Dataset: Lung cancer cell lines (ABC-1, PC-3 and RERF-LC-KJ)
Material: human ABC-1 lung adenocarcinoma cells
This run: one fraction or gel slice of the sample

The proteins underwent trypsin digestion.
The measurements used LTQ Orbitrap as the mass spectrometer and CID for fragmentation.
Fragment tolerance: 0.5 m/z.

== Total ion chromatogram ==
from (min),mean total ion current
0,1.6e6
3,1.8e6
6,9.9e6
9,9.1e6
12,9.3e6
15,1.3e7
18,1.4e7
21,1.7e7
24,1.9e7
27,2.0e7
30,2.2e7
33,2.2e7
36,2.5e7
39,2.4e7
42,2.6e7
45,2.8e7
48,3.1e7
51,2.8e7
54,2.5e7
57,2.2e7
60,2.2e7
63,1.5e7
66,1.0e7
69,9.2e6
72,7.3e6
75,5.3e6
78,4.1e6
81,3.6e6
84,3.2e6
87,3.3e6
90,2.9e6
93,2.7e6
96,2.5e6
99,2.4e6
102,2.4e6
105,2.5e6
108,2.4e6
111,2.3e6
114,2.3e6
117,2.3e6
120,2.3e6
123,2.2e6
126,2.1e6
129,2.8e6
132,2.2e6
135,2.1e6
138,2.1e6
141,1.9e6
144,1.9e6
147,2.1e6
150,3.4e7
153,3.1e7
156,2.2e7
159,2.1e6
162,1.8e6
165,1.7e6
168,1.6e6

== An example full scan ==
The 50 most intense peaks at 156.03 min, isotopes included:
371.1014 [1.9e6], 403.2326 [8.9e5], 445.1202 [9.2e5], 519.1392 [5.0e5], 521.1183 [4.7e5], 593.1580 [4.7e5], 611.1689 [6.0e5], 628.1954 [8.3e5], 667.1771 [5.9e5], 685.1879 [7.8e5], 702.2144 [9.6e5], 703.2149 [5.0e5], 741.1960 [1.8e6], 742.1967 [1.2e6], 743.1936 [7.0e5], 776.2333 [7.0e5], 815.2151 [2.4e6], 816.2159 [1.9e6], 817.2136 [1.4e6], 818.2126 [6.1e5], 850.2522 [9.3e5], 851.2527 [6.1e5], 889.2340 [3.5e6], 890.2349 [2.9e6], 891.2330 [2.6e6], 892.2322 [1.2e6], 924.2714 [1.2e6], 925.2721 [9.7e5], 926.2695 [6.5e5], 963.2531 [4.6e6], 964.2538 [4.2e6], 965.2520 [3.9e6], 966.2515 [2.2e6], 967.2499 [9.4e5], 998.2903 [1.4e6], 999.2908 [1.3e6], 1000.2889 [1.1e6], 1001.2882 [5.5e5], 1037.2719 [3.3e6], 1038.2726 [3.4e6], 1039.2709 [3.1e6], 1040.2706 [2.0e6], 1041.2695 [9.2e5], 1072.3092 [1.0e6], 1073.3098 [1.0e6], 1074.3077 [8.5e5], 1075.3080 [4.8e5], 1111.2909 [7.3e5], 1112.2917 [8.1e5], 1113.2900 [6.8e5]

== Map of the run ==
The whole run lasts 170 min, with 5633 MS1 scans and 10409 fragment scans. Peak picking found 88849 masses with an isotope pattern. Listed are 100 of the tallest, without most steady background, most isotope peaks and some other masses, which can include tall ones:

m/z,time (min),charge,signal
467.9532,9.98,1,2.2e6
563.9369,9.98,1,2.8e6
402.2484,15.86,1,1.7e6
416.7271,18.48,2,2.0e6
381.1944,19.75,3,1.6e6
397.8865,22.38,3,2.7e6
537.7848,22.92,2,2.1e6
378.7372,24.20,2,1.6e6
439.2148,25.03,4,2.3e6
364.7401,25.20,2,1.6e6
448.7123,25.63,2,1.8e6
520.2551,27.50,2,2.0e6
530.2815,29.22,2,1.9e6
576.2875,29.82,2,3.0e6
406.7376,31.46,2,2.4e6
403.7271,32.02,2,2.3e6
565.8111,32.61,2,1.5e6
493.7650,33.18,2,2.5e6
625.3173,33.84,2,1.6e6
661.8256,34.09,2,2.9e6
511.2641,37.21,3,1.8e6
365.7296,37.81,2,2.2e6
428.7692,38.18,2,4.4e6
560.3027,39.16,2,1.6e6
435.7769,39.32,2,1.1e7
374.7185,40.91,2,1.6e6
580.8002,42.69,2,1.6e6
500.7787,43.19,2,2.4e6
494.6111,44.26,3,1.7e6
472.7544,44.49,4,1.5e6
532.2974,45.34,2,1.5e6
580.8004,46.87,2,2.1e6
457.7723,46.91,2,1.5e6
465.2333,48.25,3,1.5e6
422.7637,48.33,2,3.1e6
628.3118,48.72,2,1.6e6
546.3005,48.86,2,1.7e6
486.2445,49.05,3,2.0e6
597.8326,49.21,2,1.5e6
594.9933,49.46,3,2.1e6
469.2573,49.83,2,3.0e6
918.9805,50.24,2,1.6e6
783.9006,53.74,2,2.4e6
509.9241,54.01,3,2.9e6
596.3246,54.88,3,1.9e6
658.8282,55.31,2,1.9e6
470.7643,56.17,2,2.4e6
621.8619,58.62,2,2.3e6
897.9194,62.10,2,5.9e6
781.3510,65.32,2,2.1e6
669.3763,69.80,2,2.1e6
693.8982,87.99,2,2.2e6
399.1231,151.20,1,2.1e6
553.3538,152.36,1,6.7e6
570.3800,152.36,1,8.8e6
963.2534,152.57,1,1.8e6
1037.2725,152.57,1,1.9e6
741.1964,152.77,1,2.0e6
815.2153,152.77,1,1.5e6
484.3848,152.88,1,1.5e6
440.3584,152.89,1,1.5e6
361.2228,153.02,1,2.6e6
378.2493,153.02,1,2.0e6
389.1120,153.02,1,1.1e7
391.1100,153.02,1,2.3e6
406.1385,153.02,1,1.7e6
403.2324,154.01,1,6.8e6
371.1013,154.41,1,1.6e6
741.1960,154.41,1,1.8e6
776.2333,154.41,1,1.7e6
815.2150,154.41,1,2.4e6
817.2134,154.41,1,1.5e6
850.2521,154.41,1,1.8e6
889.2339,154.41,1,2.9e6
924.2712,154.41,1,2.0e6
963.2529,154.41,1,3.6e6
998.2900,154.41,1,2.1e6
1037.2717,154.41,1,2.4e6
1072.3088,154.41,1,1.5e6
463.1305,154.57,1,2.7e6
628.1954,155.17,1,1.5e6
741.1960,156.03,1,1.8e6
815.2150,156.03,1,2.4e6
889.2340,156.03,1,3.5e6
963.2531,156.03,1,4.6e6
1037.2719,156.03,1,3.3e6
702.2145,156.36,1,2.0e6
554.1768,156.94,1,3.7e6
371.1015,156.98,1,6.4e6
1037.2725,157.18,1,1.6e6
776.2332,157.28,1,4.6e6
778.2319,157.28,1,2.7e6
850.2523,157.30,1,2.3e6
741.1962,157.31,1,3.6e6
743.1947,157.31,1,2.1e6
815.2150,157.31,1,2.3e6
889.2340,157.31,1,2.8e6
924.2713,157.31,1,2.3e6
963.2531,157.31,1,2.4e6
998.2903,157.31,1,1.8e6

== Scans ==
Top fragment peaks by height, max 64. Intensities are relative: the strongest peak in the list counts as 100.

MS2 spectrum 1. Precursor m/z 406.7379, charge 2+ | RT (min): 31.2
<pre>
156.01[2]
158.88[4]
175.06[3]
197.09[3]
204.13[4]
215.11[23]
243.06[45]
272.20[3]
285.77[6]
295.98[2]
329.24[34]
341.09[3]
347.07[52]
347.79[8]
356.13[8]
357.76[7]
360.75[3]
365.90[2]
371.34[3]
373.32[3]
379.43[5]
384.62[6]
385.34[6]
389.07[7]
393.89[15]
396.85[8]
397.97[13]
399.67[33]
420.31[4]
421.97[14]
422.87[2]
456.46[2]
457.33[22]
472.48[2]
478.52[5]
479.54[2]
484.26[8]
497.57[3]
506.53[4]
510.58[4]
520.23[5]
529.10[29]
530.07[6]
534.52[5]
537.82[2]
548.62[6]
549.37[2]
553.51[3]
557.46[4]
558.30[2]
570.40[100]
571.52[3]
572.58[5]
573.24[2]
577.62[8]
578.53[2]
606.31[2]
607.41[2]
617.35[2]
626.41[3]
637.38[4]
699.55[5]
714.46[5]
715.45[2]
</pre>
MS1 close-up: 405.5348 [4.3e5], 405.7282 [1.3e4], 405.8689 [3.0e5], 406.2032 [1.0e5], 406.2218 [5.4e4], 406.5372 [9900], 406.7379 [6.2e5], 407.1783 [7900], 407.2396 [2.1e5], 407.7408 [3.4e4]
Putative IDs:
  LELQGPR, probability 0.99
Peak labels: 175.06 is y1, 215.11 is a2, 243.06 is b2, 272.20 is y2, 329.24 is y3, 356.13 is b3, 397.97 is p-H2O 2+, 457.33 is y4, 484.26 is b4, 570.40 is y5, 571.52 is y5 isotope

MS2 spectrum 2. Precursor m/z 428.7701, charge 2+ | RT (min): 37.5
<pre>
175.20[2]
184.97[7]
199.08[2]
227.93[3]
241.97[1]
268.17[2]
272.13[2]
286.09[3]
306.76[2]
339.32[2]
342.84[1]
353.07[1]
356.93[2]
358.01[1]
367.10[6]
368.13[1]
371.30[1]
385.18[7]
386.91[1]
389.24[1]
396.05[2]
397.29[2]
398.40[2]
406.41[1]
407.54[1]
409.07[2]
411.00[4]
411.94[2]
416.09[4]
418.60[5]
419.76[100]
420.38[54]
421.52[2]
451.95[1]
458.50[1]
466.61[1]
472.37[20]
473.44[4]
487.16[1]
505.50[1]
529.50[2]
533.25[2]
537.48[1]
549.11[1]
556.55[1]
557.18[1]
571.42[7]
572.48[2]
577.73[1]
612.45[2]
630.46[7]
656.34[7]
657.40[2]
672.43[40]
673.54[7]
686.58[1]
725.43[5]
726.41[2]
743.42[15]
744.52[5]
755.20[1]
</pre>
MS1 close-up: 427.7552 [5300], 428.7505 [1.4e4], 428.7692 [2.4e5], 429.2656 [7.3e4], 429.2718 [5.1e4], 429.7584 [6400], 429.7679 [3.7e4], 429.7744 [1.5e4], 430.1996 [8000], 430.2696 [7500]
Putative IDs:
  VTIASLPR, probability 0.65
Peak labels: 175.20 is y1, 286.09 is a3, 419.76 is p-H2O 2+, 472.37 is y4 or b5, 656.34 is y6, 657.40 is y6 isotope

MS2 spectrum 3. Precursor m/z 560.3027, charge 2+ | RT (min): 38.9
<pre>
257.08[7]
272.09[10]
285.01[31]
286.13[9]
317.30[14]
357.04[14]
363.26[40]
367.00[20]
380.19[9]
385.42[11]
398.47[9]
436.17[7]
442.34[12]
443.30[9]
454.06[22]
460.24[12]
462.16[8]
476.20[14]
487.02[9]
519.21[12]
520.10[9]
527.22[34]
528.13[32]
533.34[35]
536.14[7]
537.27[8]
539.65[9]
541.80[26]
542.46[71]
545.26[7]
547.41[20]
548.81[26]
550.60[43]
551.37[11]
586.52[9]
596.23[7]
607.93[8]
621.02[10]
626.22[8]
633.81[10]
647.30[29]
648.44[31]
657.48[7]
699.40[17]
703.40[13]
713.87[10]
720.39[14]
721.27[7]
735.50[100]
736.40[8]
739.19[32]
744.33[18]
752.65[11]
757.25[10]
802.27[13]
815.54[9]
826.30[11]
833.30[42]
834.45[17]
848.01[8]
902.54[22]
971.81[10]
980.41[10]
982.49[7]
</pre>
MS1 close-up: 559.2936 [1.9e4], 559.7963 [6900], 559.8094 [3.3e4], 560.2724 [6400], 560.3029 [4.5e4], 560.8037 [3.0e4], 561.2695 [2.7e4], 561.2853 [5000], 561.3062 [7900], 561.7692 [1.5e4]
Putative IDs:
  EAALSTALSEK, probability 0.99
Peak labels: 272.09 is b3, 363.26 is y3, 385.42 is b4, 476.20 is y4, 547.41 is y5, 648.44 is y6, 735.50 is y7, 736.40 is y7 isotope, 902.54 is y9-NH3

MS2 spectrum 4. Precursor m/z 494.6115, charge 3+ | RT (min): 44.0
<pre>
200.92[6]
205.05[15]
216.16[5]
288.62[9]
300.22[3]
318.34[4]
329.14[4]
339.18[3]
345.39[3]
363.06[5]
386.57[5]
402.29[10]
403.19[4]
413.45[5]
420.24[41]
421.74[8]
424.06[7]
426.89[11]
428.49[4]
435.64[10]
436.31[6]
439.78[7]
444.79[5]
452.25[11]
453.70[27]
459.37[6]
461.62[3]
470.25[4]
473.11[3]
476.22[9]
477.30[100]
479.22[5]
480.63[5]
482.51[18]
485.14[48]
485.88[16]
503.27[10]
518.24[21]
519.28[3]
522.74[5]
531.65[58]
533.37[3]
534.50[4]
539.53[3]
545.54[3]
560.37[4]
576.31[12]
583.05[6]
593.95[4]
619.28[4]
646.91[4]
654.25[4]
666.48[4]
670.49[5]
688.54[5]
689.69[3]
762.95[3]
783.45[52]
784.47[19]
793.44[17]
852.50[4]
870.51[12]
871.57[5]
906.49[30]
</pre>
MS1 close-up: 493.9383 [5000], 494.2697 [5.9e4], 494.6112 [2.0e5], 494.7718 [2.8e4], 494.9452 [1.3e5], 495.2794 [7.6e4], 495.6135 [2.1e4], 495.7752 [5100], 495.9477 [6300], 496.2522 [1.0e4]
Putative IDs:
  SQIHDIVLVGGSTR, probability 0.99
Peak labels: 216.16 is b2, 288.62 is y6 2+, 329.14 is b3, 402.29 is y4-H2O, 420.24 is y4, 453.70 is b8 2+, 477.30 is y5, 503.27 is b9 2+, 531.65 is b10 2+, 560.37 is b11 2+, 576.31 is y6, 793.44 is b7, 906.49 is b8

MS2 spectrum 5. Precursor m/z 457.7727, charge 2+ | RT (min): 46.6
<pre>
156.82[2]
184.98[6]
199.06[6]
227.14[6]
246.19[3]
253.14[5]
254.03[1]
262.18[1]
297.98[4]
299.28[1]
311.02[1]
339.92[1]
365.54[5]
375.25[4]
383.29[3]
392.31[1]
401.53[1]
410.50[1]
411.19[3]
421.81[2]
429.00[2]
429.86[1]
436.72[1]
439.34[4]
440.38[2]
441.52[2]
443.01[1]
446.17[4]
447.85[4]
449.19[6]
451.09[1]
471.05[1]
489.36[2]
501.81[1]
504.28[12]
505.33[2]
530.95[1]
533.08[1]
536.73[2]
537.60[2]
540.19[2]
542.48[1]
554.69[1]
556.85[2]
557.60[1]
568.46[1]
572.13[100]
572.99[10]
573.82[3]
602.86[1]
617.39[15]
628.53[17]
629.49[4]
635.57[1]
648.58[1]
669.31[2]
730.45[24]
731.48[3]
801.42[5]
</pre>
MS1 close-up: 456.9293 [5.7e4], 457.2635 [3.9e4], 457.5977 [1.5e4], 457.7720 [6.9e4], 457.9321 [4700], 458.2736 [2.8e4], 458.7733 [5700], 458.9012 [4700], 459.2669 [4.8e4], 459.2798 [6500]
Putative IDs:
  IALLEEAR, probability 0.99
Peak labels: 246.19 is y2, 375.25 is y3, 383.29 is a4, 411.19 is b4, 504.28 is y4, 505.33 is y4 isotope, 617.39 is y5, 730.45 is y6, 731.48 is y6 isotope, 801.42 is y7

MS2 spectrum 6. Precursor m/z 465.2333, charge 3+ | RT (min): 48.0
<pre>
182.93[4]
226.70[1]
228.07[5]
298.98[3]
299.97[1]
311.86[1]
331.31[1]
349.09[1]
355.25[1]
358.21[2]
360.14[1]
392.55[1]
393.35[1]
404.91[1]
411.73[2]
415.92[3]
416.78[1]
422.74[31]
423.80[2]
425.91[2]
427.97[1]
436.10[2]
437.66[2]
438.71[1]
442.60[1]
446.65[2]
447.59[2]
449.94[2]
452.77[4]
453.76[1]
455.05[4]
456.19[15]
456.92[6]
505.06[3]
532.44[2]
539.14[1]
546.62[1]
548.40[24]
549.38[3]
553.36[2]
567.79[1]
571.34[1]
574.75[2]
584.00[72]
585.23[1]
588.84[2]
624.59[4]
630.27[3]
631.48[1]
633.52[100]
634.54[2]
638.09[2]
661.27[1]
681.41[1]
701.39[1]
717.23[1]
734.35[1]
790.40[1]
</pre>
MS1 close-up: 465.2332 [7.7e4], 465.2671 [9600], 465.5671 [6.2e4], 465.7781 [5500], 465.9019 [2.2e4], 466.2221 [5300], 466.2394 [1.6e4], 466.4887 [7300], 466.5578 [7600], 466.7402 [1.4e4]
Putative IDs:
  GAVASVTFDDFHK, probability 0.99
Peak labels: 228.07 is b3, 298.98 is b4, 415.92 is b9-H2O 2+, 422.74 is y11 3+, 505.06 is y8 2+, 548.40 is y9 2+, 584.00 is y10 2+, 633.52 is y11 2+

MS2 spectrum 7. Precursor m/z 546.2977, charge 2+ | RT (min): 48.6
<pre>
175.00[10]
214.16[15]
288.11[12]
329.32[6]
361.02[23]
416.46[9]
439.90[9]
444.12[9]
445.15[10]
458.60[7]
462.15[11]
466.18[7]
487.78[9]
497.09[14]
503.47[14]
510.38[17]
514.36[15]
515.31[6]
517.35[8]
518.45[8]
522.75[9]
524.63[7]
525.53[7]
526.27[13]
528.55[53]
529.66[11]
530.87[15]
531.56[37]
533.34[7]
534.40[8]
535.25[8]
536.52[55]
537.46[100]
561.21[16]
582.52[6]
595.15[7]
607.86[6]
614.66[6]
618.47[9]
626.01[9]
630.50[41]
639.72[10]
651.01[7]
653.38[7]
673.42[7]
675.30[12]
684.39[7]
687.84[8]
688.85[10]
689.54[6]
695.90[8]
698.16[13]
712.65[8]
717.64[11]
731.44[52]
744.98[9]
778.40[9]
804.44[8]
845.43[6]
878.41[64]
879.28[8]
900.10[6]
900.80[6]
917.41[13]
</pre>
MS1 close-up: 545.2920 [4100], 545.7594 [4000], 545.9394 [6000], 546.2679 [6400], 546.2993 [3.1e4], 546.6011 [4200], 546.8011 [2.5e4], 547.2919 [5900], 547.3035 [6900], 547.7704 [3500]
Putative IDs:
  VNFTVDQIR, probability 0.99
Peak labels: 175.00 is y1, 214.16 is b2, 288.11 is y2, 361.02 is b3, 439.90 is y7 2+, 444.12 is b4-H2O, 445.15 is b4-NH3, 462.15 is b4, 531.56 is y4, 533.34 is a5, 537.46 is p-H2O 2+, 561.21 is b5, 630.50 is y5, 731.44 is y6, 804.44 is b7, 878.41 is y7, 879.28 is y7 isotope, 917.41 is b8

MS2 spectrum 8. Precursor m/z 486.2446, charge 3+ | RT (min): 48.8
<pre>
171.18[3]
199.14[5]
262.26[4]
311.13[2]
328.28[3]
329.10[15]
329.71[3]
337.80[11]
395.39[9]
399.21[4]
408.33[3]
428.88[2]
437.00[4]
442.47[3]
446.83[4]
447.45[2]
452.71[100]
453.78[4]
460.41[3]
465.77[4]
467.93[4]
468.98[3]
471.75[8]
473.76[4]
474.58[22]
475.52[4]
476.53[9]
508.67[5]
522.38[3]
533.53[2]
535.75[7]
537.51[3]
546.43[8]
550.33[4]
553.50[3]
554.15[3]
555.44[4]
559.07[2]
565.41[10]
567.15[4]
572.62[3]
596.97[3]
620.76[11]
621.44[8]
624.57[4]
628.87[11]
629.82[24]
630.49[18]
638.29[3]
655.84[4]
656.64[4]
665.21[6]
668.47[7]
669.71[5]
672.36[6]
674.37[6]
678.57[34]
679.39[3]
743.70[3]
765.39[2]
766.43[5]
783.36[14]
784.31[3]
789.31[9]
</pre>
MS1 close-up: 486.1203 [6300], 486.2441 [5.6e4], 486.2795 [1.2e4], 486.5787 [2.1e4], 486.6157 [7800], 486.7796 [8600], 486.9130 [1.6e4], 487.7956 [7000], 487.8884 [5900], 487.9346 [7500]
Putative IDs:
  TPELNLDQFHDK, probability 0.99
Peak labels: 171.18 is a2, 199.14 is b2, 262.26 is y2, 328.28 is b3, 337.80 is y5 2+, 395.39 is y6 2+, 399.21 is y3, 452.71 is y11 3+, 546.43 is y4, 555.44 is b5, 565.41 is y9 2+, 620.76 is y10-H2O 2+, 629.82 is y10 2+, 668.47 is b6, 674.37 is y5, 678.57 is y11 2+, 783.36 is b7, 784.31 is b7 isotope, 789.31 is y6

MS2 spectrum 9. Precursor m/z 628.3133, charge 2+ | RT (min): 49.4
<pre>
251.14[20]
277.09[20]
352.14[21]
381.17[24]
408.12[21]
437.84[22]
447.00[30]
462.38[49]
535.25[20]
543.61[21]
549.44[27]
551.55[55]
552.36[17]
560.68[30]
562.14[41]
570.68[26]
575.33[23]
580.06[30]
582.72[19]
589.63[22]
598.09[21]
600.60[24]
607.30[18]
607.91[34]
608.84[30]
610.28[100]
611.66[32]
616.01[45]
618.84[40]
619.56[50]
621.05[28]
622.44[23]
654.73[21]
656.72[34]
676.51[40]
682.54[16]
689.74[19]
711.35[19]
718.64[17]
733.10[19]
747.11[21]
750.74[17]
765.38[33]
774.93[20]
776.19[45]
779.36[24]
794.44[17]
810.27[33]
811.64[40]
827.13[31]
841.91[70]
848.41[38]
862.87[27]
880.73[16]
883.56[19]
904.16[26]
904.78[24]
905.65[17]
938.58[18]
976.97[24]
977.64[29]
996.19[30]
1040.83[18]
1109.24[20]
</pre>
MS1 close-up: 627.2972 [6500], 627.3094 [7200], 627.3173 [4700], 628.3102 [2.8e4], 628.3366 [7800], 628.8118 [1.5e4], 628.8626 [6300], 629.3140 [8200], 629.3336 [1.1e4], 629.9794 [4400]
Putative IDs:
  DYETATLSDIK, probability 0.99
Peak labels: 251.14 is a2, 408.12 is b3, 462.38 is y4, 575.33 is y5, 580.06 is b5, 619.56 is p-H2O 2+, 676.51 is y6, 794.44 is b7, 848.41 is y8, 977.64 is y9

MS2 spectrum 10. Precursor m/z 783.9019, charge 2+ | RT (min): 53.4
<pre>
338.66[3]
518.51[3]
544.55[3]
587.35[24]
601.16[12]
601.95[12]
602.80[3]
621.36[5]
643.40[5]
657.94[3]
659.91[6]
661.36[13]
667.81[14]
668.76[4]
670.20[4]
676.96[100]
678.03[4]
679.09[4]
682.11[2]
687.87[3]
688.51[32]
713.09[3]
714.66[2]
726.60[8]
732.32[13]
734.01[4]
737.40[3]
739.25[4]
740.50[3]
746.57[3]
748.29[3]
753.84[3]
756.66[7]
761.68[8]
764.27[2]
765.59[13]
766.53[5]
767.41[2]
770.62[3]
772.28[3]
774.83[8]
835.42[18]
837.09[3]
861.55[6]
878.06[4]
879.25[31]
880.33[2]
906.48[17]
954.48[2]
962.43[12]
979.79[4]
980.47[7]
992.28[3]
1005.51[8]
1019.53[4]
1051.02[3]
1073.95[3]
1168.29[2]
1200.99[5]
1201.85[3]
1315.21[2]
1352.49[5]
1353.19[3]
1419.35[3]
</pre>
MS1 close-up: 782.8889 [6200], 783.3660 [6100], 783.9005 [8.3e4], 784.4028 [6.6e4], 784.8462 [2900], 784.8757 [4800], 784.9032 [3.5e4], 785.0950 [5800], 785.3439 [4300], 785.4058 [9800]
Putative IDs:
  ITPSYVAFTPEGER, probability 0.99
Peak labels: 587.35 is y5, 643.40 is b6-H2O, 661.36 is b6, 667.81 is y12-H2O 2+, 676.96 is y12 2+, 688.51 is y6, 732.32 is b7, 774.83 is p-H2O 2+, 835.42 is y7, 861.55 is b8-H2O, 879.25 is b8, 880.33 is b8 isotope, 906.48 is y8, 962.43 is b9-H2O, 980.47 is b9, 1005.51 is y9

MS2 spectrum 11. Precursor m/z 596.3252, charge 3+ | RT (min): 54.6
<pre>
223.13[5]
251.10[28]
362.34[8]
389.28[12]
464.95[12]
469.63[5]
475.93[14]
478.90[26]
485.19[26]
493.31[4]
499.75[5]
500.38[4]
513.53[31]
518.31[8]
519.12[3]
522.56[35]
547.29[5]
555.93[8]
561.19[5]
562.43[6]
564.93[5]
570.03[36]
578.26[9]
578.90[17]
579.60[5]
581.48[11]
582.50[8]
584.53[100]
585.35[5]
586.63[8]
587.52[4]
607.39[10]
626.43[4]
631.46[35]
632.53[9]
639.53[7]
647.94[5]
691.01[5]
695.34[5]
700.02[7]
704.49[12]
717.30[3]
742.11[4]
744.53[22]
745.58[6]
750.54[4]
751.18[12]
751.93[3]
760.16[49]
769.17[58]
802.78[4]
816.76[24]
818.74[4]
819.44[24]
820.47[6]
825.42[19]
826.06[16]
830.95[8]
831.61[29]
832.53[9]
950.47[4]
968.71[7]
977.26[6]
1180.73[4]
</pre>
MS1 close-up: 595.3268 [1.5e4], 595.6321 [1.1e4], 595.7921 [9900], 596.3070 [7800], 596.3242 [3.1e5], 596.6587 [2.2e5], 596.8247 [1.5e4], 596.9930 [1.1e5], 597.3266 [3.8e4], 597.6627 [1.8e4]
Putative IDs:
  HLEINPDHSIIETLR, probability 0.99
Peak labels: 223.13 is a2, 251.10 is b2, 362.34 is b3-H2O or y9 3+, 389.28 is y3, 475.93 is y8-H2O 2+, 478.90 is b8 2+, 485.19 is y8 2+, 493.31 is b4, 500.38 is y4-H2O, 518.31 is y4, 519.12 is y4 isotope, 522.56 is b9 2+, 570.03 is b10-H2O 2+, 578.90 is b10 2+, 607.39 is b5, 626.43 is b11-H2O 2+, 631.46 is y5, 632.53 is y5 isotope, 647.94 is y11 2+, 691.01 is b12-H2O 2+, 700.02 is b12 2+, 704.49 is b6 or y12 2+, 744.53 is y6, 745.58 is y6 isotope, 750.54 is b13 2+, 760.16 is y13-H2O 2+, 769.17 is y13 2+, 819.44 is b7, 820.47 is b7 isotope, 825.42 is y14 2+, 831.61 is y7, 832.53 is y7 isotope, 968.71 is y8, 1180.73 is y10

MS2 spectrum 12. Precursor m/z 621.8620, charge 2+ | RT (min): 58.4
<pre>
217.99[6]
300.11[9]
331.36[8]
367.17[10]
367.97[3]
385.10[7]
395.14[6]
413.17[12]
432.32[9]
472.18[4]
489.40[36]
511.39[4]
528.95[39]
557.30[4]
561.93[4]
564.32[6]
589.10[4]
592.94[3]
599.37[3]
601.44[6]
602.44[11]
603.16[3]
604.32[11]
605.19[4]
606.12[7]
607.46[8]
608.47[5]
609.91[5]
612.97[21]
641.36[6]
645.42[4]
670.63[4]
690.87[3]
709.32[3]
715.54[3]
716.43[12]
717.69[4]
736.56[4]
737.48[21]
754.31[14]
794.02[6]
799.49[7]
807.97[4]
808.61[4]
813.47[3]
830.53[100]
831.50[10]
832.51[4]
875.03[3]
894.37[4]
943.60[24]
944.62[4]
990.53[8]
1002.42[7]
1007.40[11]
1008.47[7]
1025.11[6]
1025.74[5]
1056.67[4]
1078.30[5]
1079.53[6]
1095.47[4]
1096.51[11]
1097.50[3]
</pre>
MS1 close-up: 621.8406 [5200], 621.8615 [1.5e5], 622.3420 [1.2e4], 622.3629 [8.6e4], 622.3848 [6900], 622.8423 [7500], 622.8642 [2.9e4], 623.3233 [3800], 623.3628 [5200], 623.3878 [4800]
Putative IDs:
  ADLINNLGTIAK, probability 0.99
Peak labels: 300.11 is b3, 331.36 is y3, 395.14 is b4-H2O, 413.17 is b4, 432.32 is y4, 489.40 is y5, 528.95 is y10 2+, 602.44 is y6, 612.97 is p-H2O 2+, 641.36 is b6, 716.43 is y7, 736.56 is b7-H2O, 737.48 is b7-NH3, 754.31 is b7, 813.47 is y8-NH3, 830.53 is y8, 831.50 is y8 isotope, 894.37 is b9-H2O, 943.60 is y9, 944.62 is y9 isotope, 1007.40 is b10-H2O, 1025.74 is b10, 1056.67 is y10, 1079.53 is b11-NH3, 1096.51 is b11, 1097.50 is b11 isotope

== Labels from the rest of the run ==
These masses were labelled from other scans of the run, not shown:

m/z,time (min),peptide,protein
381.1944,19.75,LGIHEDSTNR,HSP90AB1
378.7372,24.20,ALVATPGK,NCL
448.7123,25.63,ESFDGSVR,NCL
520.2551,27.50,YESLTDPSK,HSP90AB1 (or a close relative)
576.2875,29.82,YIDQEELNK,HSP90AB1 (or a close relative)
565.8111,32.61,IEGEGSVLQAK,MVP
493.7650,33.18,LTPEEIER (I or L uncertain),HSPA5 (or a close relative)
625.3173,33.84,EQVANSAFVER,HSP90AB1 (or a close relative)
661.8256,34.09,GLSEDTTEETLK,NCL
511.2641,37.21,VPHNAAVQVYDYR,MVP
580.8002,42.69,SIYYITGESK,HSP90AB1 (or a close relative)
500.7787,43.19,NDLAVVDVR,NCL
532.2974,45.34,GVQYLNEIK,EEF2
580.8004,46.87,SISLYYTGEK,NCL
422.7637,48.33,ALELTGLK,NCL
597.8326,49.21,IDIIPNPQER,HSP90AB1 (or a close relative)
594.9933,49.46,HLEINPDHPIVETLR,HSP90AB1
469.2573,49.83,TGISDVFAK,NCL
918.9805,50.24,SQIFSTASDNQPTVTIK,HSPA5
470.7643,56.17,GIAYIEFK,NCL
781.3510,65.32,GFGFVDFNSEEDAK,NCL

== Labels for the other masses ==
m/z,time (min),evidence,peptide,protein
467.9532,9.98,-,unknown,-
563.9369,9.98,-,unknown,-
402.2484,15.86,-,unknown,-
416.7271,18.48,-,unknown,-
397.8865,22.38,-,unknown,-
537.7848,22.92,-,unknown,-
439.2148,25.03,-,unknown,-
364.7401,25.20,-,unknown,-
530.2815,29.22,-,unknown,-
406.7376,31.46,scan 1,LELQGPR,NCL (or a close relative)
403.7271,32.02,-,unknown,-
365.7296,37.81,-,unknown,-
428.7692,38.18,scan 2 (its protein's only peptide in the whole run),VTIASLPR (uncertain),"IRAG2, if the peptide is right (rests on one peptide)"
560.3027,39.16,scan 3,EAALSTALSEK,LMNA
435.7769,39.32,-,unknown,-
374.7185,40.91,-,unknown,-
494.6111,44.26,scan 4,SQIHDIVLVGGSTR,HSPA8
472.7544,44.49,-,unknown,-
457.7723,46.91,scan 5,IALLEEAR,EZR (or a close relative)
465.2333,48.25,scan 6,GAVASVTFDDFHK,MVP
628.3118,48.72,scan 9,DYETATLSDIK,ACTN4
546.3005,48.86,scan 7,VNFTVDQIR,EEF2
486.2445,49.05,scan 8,TPELNLDQFHDK,CANX
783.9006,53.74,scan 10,ITPSYVAFTPEGER,HSPA5
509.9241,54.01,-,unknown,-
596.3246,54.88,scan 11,HLEINPDHSIIETLR,HSP90AA1
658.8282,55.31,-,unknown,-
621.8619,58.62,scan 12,ADLINNLGTIAK,HSP90AB1 (or a close relative)
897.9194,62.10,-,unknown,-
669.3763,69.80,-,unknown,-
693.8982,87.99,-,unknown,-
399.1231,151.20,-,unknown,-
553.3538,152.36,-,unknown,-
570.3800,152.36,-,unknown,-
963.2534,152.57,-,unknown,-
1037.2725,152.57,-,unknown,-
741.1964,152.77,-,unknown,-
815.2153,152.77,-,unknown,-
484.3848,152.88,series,"likely an ethoxylated polymer, in a series 44.026 Da apart in neutral mass",-
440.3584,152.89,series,"likely an ethoxylated polymer, in a series 44.026 Da apart in neutral mass",-
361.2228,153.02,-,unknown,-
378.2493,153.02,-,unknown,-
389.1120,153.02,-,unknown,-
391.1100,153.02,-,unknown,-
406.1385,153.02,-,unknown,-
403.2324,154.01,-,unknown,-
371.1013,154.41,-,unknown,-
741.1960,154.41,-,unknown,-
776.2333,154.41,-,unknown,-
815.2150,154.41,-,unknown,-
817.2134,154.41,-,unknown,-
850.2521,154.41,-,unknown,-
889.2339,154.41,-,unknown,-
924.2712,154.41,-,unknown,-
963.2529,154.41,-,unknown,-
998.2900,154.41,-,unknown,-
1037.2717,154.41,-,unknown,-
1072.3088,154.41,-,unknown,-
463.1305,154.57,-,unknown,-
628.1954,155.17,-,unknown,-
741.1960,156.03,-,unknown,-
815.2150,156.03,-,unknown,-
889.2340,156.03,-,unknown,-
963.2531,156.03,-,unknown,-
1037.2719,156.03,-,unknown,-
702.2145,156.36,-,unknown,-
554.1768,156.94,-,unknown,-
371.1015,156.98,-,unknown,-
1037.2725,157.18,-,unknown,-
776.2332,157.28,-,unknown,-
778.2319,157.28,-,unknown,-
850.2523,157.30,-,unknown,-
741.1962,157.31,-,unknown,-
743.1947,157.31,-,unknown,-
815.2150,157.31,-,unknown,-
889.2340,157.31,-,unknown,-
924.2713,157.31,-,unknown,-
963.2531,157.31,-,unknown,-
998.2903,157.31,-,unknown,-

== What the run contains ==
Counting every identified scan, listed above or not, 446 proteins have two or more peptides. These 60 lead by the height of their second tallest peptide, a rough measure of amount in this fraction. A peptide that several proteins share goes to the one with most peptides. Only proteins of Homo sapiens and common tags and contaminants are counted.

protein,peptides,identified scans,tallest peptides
"Endoplasmic reticulum chaperone BiP (HSPA5, P11021)",42,84,4.1e6 3.7e6 2.8e6
"Nucleolin (NCL, P19338)",28,47,3.6e6 3.1e6 3.0e6
"Heat shock protein HSP 90-beta (HSP90AB1, P08238)",32,59,3.2e6 3.0e6 3.0e6
"Elongation factor 2 (EEF2, P13639)",34,45,2.2e6 1.7e6 1.5e6
"Heat shock cognate 71 kDa protein (HSPA8, P11142)",21,44,2.1e6 1.7e6 1.5e6
"Alpha-actinin-4 (ACTN4, O43707)",48,79,2.3e6 1.6e6 1.5e6
"Major vault protein (MVP, Q14764)",32,46,1.8e6 1.5e6 1.5e6
"Prelamin-A/C (LMNA, P02545)",39,53,1.6e6 1.4e6 1.2e6
"Ezrin (EZR, P15311)",24,36,1.5e6 1.4e6 1.3e6
"Splicing factor, proline- and glutamine-rich (SFPQ, P23246)",23,50,1.4e6 1.3e6 1.3e6
"Heat shock protein HSP 90-alpha (HSP90AA1, P07900)",16,24,1.9e6 1.2e6 1.0e6
"Glucosidase 2 subunit beta (PRKCSH, P14314)",14,23,1.2e6 1.2e6 8.2e5
"Elongation factor 1-alpha 1 (EEF1A1, P68104) (or a close relative)",10,15,1.3e6 1.2e6 9.6e5
"C-1-tetrahydrofolate synthase, cytoplasmic (MTHFD1, P11586)",39,55,1.1e6 1.1e6 1.0e6
"Trypsin (P00761, Sus scrofa), a common contaminant",6,12,6.5e6 1.1e6 9.8e5
"Calnexin (CANX, P27824)",22,35,2.0e6 1.0e6 9.1e5
"Endoplasmin (HSP90B1, P14625)",26,34,1.1e6 7.8e5 6.6e5
"Transitional endoplasmic reticulum ATPase (VCP, P55072)",28,39,7.7e5 7.2e5 6.2e5
"Actin, cytoplasmic 2 (ACTG1, P63261) (or a close relative)",12,19,8.1e5 7.0e5 6.8e5
"Protein disulfide-isomerase A4 (PDIA4, P13667)",23,35,7.3e5 6.7e5 5.8e5
"Src substrate cortactin (CTTN, Q14247)",23,30,1.0e6 6.7e5 5.7e5
"Alpha-actinin-1 (ACTN1, P12814)",20,29,6.2e5 6.1e5 4.0e5
"Heterogeneous nuclear ribonucleoprotein M (HNRNPM, P52272)",36,60,6.3e5 5.7e5 5.0e5
"Keratin, type II cytoskeletal 7 (KRT7, P08729)",19,23,6.2e5 5.7e5 5.4e5
"Heat shock 70 kDa protein 1A (HSPA1A, P0DMV8)",14,19,5.7e5 5.6e5 4.3e5
"Caprin-1 (CAPRIN1, Q14444)",11,15,7.3e5 5.6e5 3.2e5
"Pyruvate kinase PKM (PKM, P14618)",24,29,5.7e5 5.4e5 4.9e5
"Calpastatin (CAST, P20810)",30,43,5.8e5 5.3e5 5.1e5
"Importin subunit beta-1 (KPNB1, Q14974)",17,23,6.0e5 5.3e5 3.5e5
"Neutral alpha-glucosidase AB (GANAB, Q14697)",27,31,6.6e5 5.2e5 4.1e5
"CD166 antigen (ALCAM, Q13740)",11,12,5.2e5 5.2e5 5.1e5
"Septin-9 (SEPTIN9, Q9UHD8)",23,28,5.5e5 5.1e5 3.3e5
"Interleukin enhancer-binding factor 3 (ILF3, Q12906)",20,27,5.2e5 5.1e5 4.4e5
"Vinculin (VCL, P18206)",48,66,7.9e5 4.7e5 4.4e5
"Transketolase (TKT, P29401)",11,11,5.5e5 4.6e5 3.8e5
"Stress-70 protein, mitochondrial (HSPA9, P38646)",25,31,5.5e5 4.4e5 4.4e5
"Isoform 5 of Calpastatin (CAST, P20810-5)",5,5,4.5e5 4.4e5 2.3e5
"Catenin alpha-1 (CTNNA1, P35221)",29,38,4.8e5 4.3e5 3.1e5
"Puromycin-sensitive aminopeptidase (NPEPPS, P55786)",29,33,4.9e5 4.2e5 3.5e5
"X-ray repair cross-complementing protein 6 (XRCC6, P12956)",16,20,5.0e5 4.2e5 3.6e5
"Ubiquitin-like modifier-activating enzyme 1 (UBA1, P22314)",23,34,4.3e5 4.1e5 3.8e5
"Transcription intermediary factor 1-beta (TRIM28, Q13263)",21,32,5.3e5 4.0e5 3.7e5
"Far upstream element-binding protein 2 (KHSRP, Q92945)",23,28,4.2e5 4.0e5 3.9e5
"Lysosome-associated membrane glycoprotein 1 (LAMP1, P11279)",5,5,4.0e5 3.9e5 5.5e4
"Glycine--tRNA ligase (GARS1, P41250)",12,15,4.0e5 3.5e5 3.3e5
"Coatomer subunit beta (COPB1, P53618)",16,18,3.7e5 3.2e5 1.9e5
"Probable ATP-dependent RNA helicase DDX17 (DDX17, Q92841)",15,16,6.2e5 3.2e5 2.7e5
"Staphylococcal nuclease domain-containing protein 1 (SND1, Q7KZF4)",25,27,1.4e6 3.0e5 2.1e5
"Moesin (MSN, P26038)",14,18,1.5e6 3.0e5 2.7e5
"Heterogeneous nuclear ribonucleoprotein U (HNRNPU, Q00839)",15,17,3.5e5 3.0e5 2.9e5
"Glycogen phosphorylase, brain form (PYGB, P11216)",15,17,2.9e5 2.9e5 2.8e5
"Protein Niban 2 (NIBAN2, Q96TA1)",12,14,4.0e5 2.9e5 2.1e5
"Heterochromatin protein 1-binding protein 3 (HP1BP3, Q5SSJ5)",9,9,3.3e5 2.8e5 2.7e5
"Polyadenylate-binding protein 1 (PABPC1, P11940)",16,21,3.0e5 2.7e5 2.4e5
"60 kDa heat shock protein, mitochondrial (HSPD1, P10809)",13,14,2.9e5 2.7e5 2.4e5
"X-ray repair cross-complementing protein 5 (XRCC5, P13010)",11,11,3.4e5 2.6e5 1.8e5
"Sciellin (SCEL, O95171)",22,25,2.8e5 2.5e5 2.4e5
"Vesicle-fusing ATPase (NSF, P46459)",19,21,2.6e5 2.4e5 2.2e5
"Cytoplasmic aconitate hydratase (ACO1, P21399)",14,17,4.2e5 2.4e5 2.3e5
"26S proteasome non-ATPase regulatory subunit 2 (PSMD2, Q13200)",13,14,2.6e5 2.4e5 1.6e5